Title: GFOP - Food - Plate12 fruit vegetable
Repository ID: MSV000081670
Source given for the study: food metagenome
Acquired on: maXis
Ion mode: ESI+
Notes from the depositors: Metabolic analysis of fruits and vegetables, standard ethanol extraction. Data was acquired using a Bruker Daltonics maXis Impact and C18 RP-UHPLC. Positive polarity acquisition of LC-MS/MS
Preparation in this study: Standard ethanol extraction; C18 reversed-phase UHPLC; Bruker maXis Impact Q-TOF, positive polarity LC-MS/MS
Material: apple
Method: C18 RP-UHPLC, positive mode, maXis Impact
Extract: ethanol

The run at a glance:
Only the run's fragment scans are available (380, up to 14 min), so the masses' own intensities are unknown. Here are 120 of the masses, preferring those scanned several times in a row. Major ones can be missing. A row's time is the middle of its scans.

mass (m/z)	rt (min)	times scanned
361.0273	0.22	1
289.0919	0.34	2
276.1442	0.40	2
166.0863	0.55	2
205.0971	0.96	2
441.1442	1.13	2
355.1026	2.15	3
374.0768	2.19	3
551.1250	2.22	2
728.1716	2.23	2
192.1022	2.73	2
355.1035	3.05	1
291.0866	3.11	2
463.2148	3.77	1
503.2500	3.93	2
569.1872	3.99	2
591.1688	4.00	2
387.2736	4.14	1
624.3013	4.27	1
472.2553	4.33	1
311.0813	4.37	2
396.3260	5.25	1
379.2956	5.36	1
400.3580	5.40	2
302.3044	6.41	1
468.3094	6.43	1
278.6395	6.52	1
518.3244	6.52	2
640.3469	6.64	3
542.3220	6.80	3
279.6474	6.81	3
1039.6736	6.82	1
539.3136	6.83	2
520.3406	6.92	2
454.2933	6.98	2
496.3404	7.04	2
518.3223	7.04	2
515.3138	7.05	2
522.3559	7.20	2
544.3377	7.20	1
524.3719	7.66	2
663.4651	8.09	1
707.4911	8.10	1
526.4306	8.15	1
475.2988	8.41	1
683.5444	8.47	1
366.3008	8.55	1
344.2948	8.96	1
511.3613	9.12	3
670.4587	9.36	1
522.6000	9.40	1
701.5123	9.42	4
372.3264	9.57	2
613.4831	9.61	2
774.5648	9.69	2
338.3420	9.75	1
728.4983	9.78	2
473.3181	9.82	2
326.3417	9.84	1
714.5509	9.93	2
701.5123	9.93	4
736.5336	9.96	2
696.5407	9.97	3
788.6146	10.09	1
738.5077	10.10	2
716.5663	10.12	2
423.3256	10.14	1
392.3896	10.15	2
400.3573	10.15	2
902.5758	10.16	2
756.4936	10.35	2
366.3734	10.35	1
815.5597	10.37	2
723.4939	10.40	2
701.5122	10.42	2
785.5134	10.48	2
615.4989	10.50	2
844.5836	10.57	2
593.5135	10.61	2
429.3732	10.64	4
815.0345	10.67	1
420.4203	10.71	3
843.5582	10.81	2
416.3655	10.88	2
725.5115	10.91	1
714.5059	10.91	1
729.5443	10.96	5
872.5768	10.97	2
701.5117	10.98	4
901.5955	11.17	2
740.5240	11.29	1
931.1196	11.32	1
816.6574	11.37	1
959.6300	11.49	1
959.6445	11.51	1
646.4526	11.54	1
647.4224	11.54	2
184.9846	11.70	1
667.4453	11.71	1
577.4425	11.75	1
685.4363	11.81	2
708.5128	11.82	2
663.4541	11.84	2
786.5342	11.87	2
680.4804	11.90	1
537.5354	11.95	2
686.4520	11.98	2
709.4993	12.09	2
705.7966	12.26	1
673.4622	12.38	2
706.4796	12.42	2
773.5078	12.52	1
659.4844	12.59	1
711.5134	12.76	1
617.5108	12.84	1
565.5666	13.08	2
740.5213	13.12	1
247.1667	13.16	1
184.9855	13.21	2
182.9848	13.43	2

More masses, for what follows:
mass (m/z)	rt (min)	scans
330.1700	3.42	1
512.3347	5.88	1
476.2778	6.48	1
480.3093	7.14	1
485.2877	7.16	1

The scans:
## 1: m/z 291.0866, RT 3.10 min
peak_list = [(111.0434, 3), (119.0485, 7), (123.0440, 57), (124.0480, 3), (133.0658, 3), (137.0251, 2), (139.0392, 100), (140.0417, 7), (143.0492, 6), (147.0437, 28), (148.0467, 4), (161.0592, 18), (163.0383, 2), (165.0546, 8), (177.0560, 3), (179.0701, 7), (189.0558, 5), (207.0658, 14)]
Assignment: C15H14O6, seen as [M+H]+. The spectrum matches epicatechin, Oc1cc(O)c2c(c1)OC(c1ccc(O)c(O)c1)C(O)C2 (MSI level 2). The isomer 3`,4,4`,5,7-Pentahydroxyflavan (Oc1cc(O)c2c(c1)OC(c1ccc(O)c(O)c1)CC2O) fits about as well.
Fragment ions:
111.0434 = C6H7O2+ (loss of C9H8O4)
119.0485 = C8H7O+ (loss of C7H8O5)
123.0440 = C7H7O2+ (loss of C8H8O4)
139.0392 = C7H7O3+ (loss of C8H8O3)
143.0492 = C10H7O+ (loss of C5H8O5)
147.0437 = C9H7O2+ (loss of C6H8O4)
161.0592 = C10H9O2+ (loss of C5H6O4)
163.0383 = C9H7O3+ (loss of C6H8O3)
165.0546 = C9H9O3+ (loss of C6H6O3)
179.0701 = C10H11O3+ (loss of C5H4O3)
207.0658 = C11H11O4+ (loss of C4H4O2)

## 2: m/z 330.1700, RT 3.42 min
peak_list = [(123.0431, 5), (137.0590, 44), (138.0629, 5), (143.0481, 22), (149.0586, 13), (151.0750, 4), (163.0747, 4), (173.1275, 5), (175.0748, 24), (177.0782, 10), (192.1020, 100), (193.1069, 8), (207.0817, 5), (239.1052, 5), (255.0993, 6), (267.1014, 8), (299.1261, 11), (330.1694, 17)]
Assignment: [M+H]+, C19H23NO4, COc1ccc(CC2c3cc(O)c(OC)cc3CCN2C)cc1O, Reticuline [level 2].
Fragment ions:
137.0590 = C8H9O2+ from *Cc1ccc(OC)c(O)c1
143.0481 = C10H7O+ (loss of C9H17NO3)
151.0750 = C9H11O2+ (loss of C10H13NO2)
163.0747 = C10H11O2+ (loss of C9H13NO2)
175.0748 = C11H11O2+ (loss of C8H13NO2)
192.1020 = C11H14NO2+ from *C1c2cc(O)c(OC)cc2CCN1C
267.1014 = C17H15O3+
299.1261 = C18H19O4+ (loss of CH5N)
330.1694 = C19H24NO4+ precursor

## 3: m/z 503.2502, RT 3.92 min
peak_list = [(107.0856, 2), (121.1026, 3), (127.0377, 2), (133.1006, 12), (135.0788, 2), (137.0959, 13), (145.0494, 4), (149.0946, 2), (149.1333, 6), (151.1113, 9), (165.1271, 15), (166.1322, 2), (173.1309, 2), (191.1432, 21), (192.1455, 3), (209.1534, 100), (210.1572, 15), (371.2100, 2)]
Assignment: Tentatively CC1=C(C=CC(C)OC2OC(COC3OCC(O)C(O)C3O)C(O)C(O)C2O)C(C)(C)CC(=O)C1 or a related isomer (C24H38O11, [M+H]+).
Fragment ions:
133.1006 = C10H13+
137.0959 = C9H13O+
149.1333 = C11H17+
151.1113 = C10H15O+
165.1271 = C11H17O+
191.1432 = C13H19O+
209.1534 = C13H21O2+
Possible structures for C24H38O11 [M+H]+ (probability):
CC1=C(C=CC(C)OC2OC(COC3OCC(O)C(O)C3O)C(O)C(O)C2O)C(C)(C)CC(=O)C1, p=25%
CC1=CC(=O)CC(C)(C)C1C=CC(C)OC1OC(COC2OC(CO)C(O)C2O)C(O)C(O)C1O, p=7%
CC1=C(C=CC(C)OC2OC(CO)C(O)C(O)C2OC2OCC(O)(CO)C2O)C(C)(C)CC(=O)C1, p=5%
3-Oxo-alpha-ionol 9-[apiosyl-(1->6)-glucoside], CC1=CC(=O)CC(C)(C)C1C=CC(C)OC1OC(COC2OCC(O)(CO)C2O)C(O)C(O)C1O, p=3%
something else, p=60%

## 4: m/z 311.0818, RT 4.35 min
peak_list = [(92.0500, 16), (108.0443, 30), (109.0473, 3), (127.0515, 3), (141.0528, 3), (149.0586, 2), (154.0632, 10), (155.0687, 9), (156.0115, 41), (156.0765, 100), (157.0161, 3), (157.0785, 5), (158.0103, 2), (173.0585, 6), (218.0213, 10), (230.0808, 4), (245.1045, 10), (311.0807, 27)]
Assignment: [M+H]+ of C12H14N4O4S, probably Sulfadimethoxine, COc1cc(NS(=O)(=O)c2ccc(N)cc2)nc(OC)n1.
Fragment ions:
92.0500 = C6H6N+ from *c1ccc(N)cc1
108.0443 = C6H6NO+
156.0115 = C6H6NO2S+ from *S(=O)(=O)c1ccc(N)cc1
156.0765 = C6H10N3O2+ from *Nc1cc(OC)nc(OC)n1
245.1045 = C12H13N4O2+ (loss of H2O2S)
311.0807 = C12H15N4O4S+ precursor
Possible structures for C12H14N4O4S [M+H]+ (probability):
Sulfadimethoxine, COc1cc(NS(=O)(=O)c2ccc(N)cc2)nc(OC)n1, p=79%
sulphamoprine, COc1cc(OC)nc(NS(=O)(=O)c2ccc(N)cc2)n1, p=9%
Sulfadoxine, COc1ncnc(NS(=O)(=O)c2ccc(N)cc2)c1OC, p=5%
something else, p=7%

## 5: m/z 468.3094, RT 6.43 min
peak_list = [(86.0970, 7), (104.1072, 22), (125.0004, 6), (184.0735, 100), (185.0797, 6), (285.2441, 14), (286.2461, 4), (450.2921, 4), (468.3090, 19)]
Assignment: lysophosphatidylcholine; LPC 14:0; C22H46NO7P; [M+H]+. The spectrum gives chain length, not branching or attachment site.
Fragment ions:
86.0970 = C5H12N+
104.1072 = C5H14NO+
125.0004 = C2H6O4P+
184.0735 = C5H15NO4P+
285.2441 = C20H31N+•
468.3090 = C22H47NO7P+ precursor

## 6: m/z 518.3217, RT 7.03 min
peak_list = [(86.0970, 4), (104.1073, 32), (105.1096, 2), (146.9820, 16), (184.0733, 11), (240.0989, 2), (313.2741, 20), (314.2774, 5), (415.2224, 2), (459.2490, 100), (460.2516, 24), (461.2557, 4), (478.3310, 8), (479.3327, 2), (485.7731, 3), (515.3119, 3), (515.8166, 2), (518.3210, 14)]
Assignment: [M+Na]+ of C24H50NO7P. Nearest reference: LPC 16:0; the fit is partial.
Fragment ions:
86.0970 = C5H12N+
104.1073 = C5H14NO+
146.9820 = C2H5NaO4P+
313.2741 = C19H37O3+
415.2224 = C19H37NaO6P+ (loss of C5H13NO)
459.2490 = C21H41NaO7P+ (loss of C3H9N)

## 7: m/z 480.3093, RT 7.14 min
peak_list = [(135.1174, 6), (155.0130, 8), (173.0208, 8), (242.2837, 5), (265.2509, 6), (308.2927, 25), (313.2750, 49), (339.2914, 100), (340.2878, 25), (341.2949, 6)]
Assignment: LPE 18:1, C23H46NO7P, [M+H]+; lysophosphatidylethanolamine by its class-specific fragments.
Fragment ions:
135.1174 = C10H15+
173.0208 = C3H10O6P+
242.2837 = C16H36N+
313.2750 = C19H37O3+ (loss of C4H10NO4P)

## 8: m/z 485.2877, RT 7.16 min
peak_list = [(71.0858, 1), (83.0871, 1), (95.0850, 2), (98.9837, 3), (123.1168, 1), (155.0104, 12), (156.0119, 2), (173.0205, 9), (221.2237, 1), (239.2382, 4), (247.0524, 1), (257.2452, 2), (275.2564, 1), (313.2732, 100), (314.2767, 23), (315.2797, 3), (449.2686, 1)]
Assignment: [M+H]+ of LPG 16:0, C22H45O9P; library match, given at the level the spectrum supports.
Fragment ions:
155.0104 = C3H8O5P+
173.0205 = C3H10O6P+
313.2732 = C19H37O3+ (loss of C3H9O6P)

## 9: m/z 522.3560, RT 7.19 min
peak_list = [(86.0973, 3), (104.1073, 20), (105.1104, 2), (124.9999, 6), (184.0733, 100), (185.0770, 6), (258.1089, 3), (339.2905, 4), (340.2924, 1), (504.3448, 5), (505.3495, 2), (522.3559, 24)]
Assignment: Fragments are those of a lysophosphatidylcholine. Mass fits LPC 18:1, C26H52NO7P, as [M+H]+.
Fragment ions:
104.1073 = C5H14NO+
124.9999 = C2H6O4P+
184.0733 = C5H15NO4P+
339.2905 = C21H39O3+ (loss of C5H14NO4P)
504.3448 = C26H51NO6P+ (loss of H2O)
522.3559 = C26H53NO7P+ precursor

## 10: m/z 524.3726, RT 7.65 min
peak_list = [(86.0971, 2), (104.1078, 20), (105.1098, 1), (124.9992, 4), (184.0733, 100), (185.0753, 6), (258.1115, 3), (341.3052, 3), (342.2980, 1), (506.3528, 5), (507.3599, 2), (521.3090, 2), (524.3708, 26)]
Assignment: lysophosphatidylcholine; LPC 18:0; C26H54NO7P; [M+H]+. The spectrum gives chain length, not branching or attachment site.
Fragment ions:
104.1078 = C5H14NO+
124.9992 = C2H6O4P+
184.0733 = C5H15NO4P+
524.3708 = C26H55NO7P+ precursor

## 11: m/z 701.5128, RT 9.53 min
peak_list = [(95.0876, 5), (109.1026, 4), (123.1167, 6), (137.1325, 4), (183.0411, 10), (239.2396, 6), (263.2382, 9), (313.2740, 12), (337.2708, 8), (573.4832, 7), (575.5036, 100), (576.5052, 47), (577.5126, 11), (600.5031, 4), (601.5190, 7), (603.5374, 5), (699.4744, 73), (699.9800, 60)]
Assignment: Tentatively 1-palmitoyl-2-linoleoyl-glycero-3-phosphoethanol, CCCCCC=CCC=CCCCCCCCC(=O)OC(COC(=O)CCCCCCCCCCCCCCC)COP(=O)(O)OCC or a related isomer (C39H73O8P, [M+H]+).
Fragment ions:
123.1167 = C9H15+
137.1325 = C10H17+
183.0411 = C5H12O5P+
263.2382 = C18H31O+
313.2740 = C19H37O3+
575.5036 = C37H67O4+ (loss of C2H7O4P)
601.5190 = C39H69O4+
603.5374 = C39H71O4+ (loss of H3PO4)

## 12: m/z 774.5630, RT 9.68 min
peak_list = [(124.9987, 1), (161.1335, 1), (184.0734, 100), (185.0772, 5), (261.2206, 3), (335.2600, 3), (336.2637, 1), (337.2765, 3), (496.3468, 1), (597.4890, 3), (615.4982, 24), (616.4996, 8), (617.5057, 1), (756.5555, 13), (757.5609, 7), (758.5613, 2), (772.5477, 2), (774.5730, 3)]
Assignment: Tentatively the lipid PC 34:2;O (C42H80NO9P, [M+H]+).
Fragment ions:
184.0734 = C5H15NO4P+
615.4982 = C39H67O5+
756.5555 = C42H79NO8P+ (loss of H2O)
774.5730 = C42H81NO9P+ precursor

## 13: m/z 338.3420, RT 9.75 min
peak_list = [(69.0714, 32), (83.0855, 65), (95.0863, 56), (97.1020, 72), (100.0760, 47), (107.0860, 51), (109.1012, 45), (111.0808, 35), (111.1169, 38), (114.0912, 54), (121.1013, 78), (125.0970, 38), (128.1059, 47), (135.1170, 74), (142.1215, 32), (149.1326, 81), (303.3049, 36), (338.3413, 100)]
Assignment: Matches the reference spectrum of FA 22:1 amide: C22H43NO, ion [M+H]+.
Fragment ions:
83.0855 = C6H11+
95.0863 = C7H11+
97.1020 = C7H13+
100.0760 = C5H10NO+
107.0860 = C8H11+
109.1012 = C8H13+
111.0808 = C7H11O+
111.1169 = C8H15+
114.0912 = C6H12NO+
121.1013 = C9H13+
125.0970 = C8H13O+
135.1170 = C10H15+
149.1326 = C11H17+
303.3049 = C22H39+ (loss of H2O + NH3)
338.3413 = C22H44NO+ precursor

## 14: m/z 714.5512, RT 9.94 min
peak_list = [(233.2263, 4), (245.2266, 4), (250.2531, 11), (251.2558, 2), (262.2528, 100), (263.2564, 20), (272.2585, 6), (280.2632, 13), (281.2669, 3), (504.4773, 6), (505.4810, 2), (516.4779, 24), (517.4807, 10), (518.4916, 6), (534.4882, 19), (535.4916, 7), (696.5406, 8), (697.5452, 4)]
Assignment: Tentatively the lipid HexCer 34:2;O3 (C40H75NO9, [M+H]+).
Fragment ions:
233.2263 = C17H29+
245.2266 = C18H29+
250.2531 = C17H32N+
262.2528 = C18H32N+
272.2585 = C16H34NO2+
280.2632 = C18H34NO+
504.4773 = C33H62NO2+
516.4779 = C34H62NO2+ (loss of C6H14O7)
518.4916 = C34H64NO2+ (loss of C6H12O7)
534.4882 = C34H64NO3+ (loss of C6H12O6)
696.5406 = C40H74NO8+ (loss of H2O)

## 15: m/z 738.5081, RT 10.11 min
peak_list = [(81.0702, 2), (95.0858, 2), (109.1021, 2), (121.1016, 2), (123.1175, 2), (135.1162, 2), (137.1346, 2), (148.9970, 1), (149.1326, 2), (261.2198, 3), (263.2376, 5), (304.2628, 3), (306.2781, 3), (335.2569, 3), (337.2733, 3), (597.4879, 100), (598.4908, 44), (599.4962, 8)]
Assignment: PE 36:5, C41H72NO8P, [M+H]+; phosphatidylethanolamine by its class-specific fragments. Sum composition; the individual chains are not resolved.
Fragment ions:
263.2376 = C18H31O+
597.4879 = C39H65O4+ (loss of C2H8NO4P)

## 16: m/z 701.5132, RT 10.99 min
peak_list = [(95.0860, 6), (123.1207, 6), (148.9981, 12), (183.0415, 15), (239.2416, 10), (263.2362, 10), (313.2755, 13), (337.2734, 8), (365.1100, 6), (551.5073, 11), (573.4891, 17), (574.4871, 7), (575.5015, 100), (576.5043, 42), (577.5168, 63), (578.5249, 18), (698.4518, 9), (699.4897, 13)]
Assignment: Tentatively CCCCCC=CCC=CCCCCCCCC(=O)OCC(COP(=O)(O)OCC)OC(=O)CCCCCCCCCCCCCCC or a related isomer (C39H73O8P, [M+H]+).
Fragment ions:
95.0860 = C7H11+
183.0415 = C5H12O5P+
263.2362 = C18H31O+
337.2734 = C21H37O3+
573.4891 = C37H65O4+
575.5015 = C37H67O4+ (loss of C2H7O4P)
577.5168 = C37H69O4+ (loss of C2H5O4P)

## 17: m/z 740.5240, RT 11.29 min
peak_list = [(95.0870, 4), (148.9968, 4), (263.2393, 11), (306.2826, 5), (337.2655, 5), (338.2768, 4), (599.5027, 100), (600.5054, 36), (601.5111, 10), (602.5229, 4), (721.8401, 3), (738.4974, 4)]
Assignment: Fragments are those of a phosphatidylethanolamine. Mass fits PE 36:4, C41H74NO8P, as [M+H]+. Only the total of carbons and double bonds is known.
Fragment ions:
599.5027 = C39H67O4+ (loss of C2H8NO4P)

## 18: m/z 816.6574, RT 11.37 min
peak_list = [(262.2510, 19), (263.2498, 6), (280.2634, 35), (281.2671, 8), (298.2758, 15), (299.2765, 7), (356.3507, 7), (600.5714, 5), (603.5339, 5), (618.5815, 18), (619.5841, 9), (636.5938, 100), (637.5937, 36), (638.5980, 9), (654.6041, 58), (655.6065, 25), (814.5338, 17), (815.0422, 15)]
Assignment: Tentatively the lipid HexCer 40:1;O4 (C46H89NO10, [M+H]+).
Fragment ions:
280.2634 = C18H34NO+
356.3507 = C22H46NO2+
618.5815 = C40H76NO3+ (loss of C6H14O7)
619.5841 = C44H75O+
636.5938 = C40H78NO4+ (loss of C6H12O6)
637.5937 = C44H77O2+
654.6041 = C40H80NO5+ (loss of C6H10O5)

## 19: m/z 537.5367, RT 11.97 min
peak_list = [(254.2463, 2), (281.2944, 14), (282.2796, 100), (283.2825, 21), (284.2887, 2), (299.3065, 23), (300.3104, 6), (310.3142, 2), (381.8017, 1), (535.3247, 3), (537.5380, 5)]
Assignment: Tentatively N-[2-(hexadecanoylamino)ethyl]hexadecanamide, CCCCCCCCCCCCCCCC(=O)NCCNC(=O)CCCCCCCCCCCCCCC or a related isomer (C34H68N2O2, [M+H]+). Likely class: Fatty Acyls.
Fragment ions:
281.2944 = C18H37N2+
282.2796 = C18H36NO+
299.3065 = C18H39N2O+
537.5380 = C34H69N2O2+ precursor

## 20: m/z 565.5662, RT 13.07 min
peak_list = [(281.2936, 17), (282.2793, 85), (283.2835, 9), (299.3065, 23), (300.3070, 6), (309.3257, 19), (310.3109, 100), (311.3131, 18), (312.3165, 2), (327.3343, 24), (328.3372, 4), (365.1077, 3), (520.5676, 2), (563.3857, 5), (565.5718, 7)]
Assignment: Tentatively N-[2-(hexadecanoylamino)ethyl]octadecanamide, CCCCCCCCCCCCCCCCCC(=O)NCCNC(=O)CCCCCCCCCCCCCCC or a related isomer (C36H72N2O2, [M+H]+). Likely class: Fatty Acyls.
Fragment ions:
281.2936 = C18H37N2+
282.2793 = C18H36NO+
299.3065 = C18H39N2O+
309.3257 = C20H41N2+
310.3109 = C20H40NO+
565.5718 = C36H73N2O2+ precursor

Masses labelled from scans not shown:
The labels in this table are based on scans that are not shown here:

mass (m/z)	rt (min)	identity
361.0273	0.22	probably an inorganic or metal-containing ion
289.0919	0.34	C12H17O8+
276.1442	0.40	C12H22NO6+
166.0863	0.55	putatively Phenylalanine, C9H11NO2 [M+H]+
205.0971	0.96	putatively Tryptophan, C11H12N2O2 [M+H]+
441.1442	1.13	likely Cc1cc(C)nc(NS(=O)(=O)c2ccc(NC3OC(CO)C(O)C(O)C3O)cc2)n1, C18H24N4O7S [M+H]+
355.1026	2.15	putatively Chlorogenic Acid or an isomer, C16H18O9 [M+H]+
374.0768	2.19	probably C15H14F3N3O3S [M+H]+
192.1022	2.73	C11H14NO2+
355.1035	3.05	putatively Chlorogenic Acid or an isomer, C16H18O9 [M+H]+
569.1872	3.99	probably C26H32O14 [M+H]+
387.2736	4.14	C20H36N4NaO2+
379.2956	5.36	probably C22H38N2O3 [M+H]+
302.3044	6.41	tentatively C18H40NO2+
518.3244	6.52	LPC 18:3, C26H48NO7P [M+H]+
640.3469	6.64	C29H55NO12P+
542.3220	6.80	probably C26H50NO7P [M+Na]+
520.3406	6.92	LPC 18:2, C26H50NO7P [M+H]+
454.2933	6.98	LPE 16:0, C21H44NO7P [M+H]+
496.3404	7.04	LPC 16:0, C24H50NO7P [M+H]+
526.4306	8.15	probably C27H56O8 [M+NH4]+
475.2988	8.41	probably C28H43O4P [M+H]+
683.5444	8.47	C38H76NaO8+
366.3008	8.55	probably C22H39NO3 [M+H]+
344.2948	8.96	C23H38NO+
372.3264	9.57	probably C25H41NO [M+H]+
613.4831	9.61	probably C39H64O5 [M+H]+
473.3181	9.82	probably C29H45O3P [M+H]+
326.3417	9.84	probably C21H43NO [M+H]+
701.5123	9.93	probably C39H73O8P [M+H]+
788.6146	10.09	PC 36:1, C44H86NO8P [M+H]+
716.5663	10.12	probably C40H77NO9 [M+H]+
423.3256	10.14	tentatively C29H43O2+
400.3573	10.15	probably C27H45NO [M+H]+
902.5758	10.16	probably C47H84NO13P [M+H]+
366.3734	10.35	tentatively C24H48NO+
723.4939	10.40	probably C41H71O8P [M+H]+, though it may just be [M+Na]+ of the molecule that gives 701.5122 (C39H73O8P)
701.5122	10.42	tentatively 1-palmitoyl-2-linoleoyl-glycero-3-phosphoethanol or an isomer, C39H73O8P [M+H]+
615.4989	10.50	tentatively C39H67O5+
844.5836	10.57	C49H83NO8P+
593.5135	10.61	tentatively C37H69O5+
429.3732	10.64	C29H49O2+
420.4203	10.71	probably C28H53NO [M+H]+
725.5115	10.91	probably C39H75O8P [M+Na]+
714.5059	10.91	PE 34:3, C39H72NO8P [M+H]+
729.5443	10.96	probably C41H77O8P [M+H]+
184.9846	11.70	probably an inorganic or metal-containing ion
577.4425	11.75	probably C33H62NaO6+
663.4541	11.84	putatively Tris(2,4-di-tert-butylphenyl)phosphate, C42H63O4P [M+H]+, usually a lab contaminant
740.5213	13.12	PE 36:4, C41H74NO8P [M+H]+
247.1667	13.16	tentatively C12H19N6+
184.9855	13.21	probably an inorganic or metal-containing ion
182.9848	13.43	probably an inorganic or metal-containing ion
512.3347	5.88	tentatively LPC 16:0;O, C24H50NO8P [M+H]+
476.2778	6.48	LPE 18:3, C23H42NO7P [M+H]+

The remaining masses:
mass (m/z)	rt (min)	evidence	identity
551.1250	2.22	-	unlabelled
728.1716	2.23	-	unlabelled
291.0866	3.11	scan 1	putatively epicatechin or an isomer, C15H14O6 [M+H]+
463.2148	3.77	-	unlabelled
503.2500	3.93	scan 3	tentatively CC1=C(C=CC(C)OC2OC(COC3OCC(O)C(O)C3O)C(O)C(O)C2O)C(C)(C)CC(=O)C1 or an isomer, C24H38O11 [M+H]+
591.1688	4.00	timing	probably [M+Na]+ of the molecule that gives 569.1872 (C26H32O14)
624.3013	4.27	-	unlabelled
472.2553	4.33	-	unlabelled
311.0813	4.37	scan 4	likely Sulfadimethoxine, C12H14N4O4S [M+H]+, often an added standard
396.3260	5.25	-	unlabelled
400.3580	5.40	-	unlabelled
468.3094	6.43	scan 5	LPC 14:0, C22H46NO7P [M+H]+
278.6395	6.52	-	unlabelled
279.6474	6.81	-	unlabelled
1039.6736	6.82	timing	probably [2M+H]+ of the molecule that gives 542.3220 (C26H50NO7P)
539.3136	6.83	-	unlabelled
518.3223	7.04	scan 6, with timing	probably [M+Na]+ of the molecule that gives 496.3404 (LPC 16:0)
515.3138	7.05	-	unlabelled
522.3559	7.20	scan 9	LPC 18:1, C26H52NO7P [M+H]+
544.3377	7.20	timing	probably [M+Na]+ of the molecule that gives 522.3559 (LPC 18:1)
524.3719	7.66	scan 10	LPC 18:0, C26H54NO7P [M+H]+
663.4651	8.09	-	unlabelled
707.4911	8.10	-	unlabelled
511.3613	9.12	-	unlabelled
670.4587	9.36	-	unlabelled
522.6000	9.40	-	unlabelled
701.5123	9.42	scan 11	tentatively 1-palmitoyl-2-linoleoyl-glycero-3-phosphoethanol or an isomer, C39H73O8P [M+H]+
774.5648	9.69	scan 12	tentatively PC 34:2;O, C42H80NO9P [M+H]+
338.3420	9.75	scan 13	putatively FA 22:1 amide, C22H43NO [M+H]+, usually a lab contaminant
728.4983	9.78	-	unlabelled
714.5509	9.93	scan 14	tentatively HexCer 34:2;O3, C40H75NO9 [M+H]+
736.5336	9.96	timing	probably [M+Na]+ of the molecule that gives 714.5509 (tentatively HexCer 34:2;O3)
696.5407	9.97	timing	probably [M+H-H2O]+ of the molecule that gives 714.5509 (tentatively HexCer 34:2;O3)
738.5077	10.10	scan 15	PE 36:5, C41H72NO8P [M+H]+
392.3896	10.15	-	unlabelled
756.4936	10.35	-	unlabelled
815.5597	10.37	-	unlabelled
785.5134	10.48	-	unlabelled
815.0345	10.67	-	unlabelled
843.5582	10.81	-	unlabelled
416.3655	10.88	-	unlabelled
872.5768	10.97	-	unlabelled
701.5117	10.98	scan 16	tentatively CCCCCC=CCC=CCCCCCCCC(=O)OCC(COP(=O)(O)OCC)OC(=O)CCCCCCCCCCCCCCC or an isomer, C39H73O8P [M+H]+
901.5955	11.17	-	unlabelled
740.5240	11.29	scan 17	PE 36:4, C41H74NO8P [M+H]+
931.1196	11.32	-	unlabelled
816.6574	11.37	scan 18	tentatively HexCer 40:1;O4, C46H89NO10 [M+H]+
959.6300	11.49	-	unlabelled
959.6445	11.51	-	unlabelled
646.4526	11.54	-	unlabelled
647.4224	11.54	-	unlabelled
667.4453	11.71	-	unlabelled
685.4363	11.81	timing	probably [M+Na]+ of the molecule that gives 663.4541 (putatively Tris(2,4-di-tert-butylphenyl)phosphate), usually a lab contaminant
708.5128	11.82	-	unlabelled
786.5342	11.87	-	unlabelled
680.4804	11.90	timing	probably [M+NH4]+ of the molecule that gives 663.4541 (putatively Tris(2,4-di-tert-butylphenyl)phosphate), usually a lab contaminant
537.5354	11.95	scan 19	tentatively N-[2-(hexadecanoylamino)ethyl]hexadecanamide or an isomer, C34H68N2O2 [M+H]+, usually a lab contaminant
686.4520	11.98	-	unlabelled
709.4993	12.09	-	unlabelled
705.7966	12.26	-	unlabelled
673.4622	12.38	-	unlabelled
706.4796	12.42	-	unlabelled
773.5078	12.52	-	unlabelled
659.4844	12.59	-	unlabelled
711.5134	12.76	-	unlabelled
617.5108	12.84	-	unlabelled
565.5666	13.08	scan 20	tentatively N-[2-(hexadecanoylamino)ethyl]octadecanamide or an isomer, C36H72N2O2 [M+H]+, usually a lab contaminant
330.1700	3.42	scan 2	putatively Reticuline, C19H23NO4 [M+H]+
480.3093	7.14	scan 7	LPE 18:1, C23H46NO7P [M+H]+
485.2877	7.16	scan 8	putatively LPG 16:0, C22H45O9P [M+H]+

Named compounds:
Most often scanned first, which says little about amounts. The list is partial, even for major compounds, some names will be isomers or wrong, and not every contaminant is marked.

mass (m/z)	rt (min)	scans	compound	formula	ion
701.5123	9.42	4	tentatively 1-palmitoyl-2-linoleoyl-glycero-3-phosphoethanol or an isomer	C39H73O8P	[M+H]+
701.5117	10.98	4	tentatively CCCCCC=CCC=CCCCCCCCC(=O)OCC(COP(=O)(O)OCC)OC(=O)CCCCCCCCCCCCCCC or an isomer	C39H73O8P	[M+H]+
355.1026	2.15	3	putatively Chlorogenic Acid or an isomer	C16H18O9	[M+H]+
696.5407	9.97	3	tentatively HexCer 34:2;O3	C40H75NO9	probably [M+H-H2O]+
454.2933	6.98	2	LPE 16:0	C21H44NO7P	[M+H]+
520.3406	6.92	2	LPC 18:2	C26H50NO7P	[M+H]+
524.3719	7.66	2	LPC 18:0	C26H54NO7P	[M+H]+
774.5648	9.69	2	tentatively PC 34:2;O	C42H80NO9P	[M+H]+
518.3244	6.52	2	LPC 18:3	C26H48NO7P	[M+H]+
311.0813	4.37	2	likely Sulfadimethoxine, often an added standard	C12H14N4O4S	[M+H]+
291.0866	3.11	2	putatively epicatechin or an isomer	C15H14O6	[M+H]+
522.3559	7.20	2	LPC 18:1	C26H52NO7P	[M+H]+
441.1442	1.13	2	likely Cc1cc(C)nc(NS(=O)(=O)c2ccc(NC3OC(CO)C(O)C(O)C3O)cc2)n1	C18H24N4O7S	[M+H]+
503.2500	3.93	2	tentatively CC1=C(C=CC(C)OC2OC(COC3OCC(O)C(O)C3O)C(O)C(O)C2O)C(C)(C)CC(=O)C1 or an isomer	C24H38O11	[M+H]+
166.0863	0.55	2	putatively Phenylalanine	C9H11NO2	[M+H]+
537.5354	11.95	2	tentatively N-[2-(hexadecanoylamino)ethyl]hexadecanamide or an isomer, usually a lab contaminant	C34H68N2O2	[M+H]+
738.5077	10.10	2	PE 36:5	C41H72NO8P	[M+H]+
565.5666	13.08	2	tentatively N-[2-(hexadecanoylamino)ethyl]octadecanamide or an isomer, usually a lab contaminant	C36H72N2O2	[M+H]+
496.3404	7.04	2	LPC 16:0	C24H50NO7P	[M+H]+
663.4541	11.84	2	putatively Tris(2,4-di-tert-butylphenyl)phosphate, usually a lab contaminant	C42H63O4P	[M+H]+
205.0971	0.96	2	putatively Tryptophan	C11H12N2O2	[M+H]+
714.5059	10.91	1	PE 34:3	C39H72NO8P	[M+H]+
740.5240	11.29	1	PE 36:4	C41H74NO8P	[M+H]+
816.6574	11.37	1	tentatively HexCer 40:1;O4	C46H89NO10	[M+H]+
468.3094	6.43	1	LPC 14:0	C22H46NO7P	[M+H]+
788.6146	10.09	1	PC 36:1	C44H86NO8P	[M+H]+
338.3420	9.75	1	putatively FA 22:1 amide, usually a lab contaminant	C22H43NO	[M+H]+
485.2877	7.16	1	putatively LPG 16:0	C22H45O9P	[M+H]+
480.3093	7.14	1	LPE 18:1	C23H46NO7P	[M+H]+
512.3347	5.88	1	tentatively LPC 16:0;O	C24H50NO8P	[M+H]+
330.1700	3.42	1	putatively Reticuline	C19H23NO4	[M+H]+
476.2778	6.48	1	LPE 18:3	C23H42NO7P	[M+H]+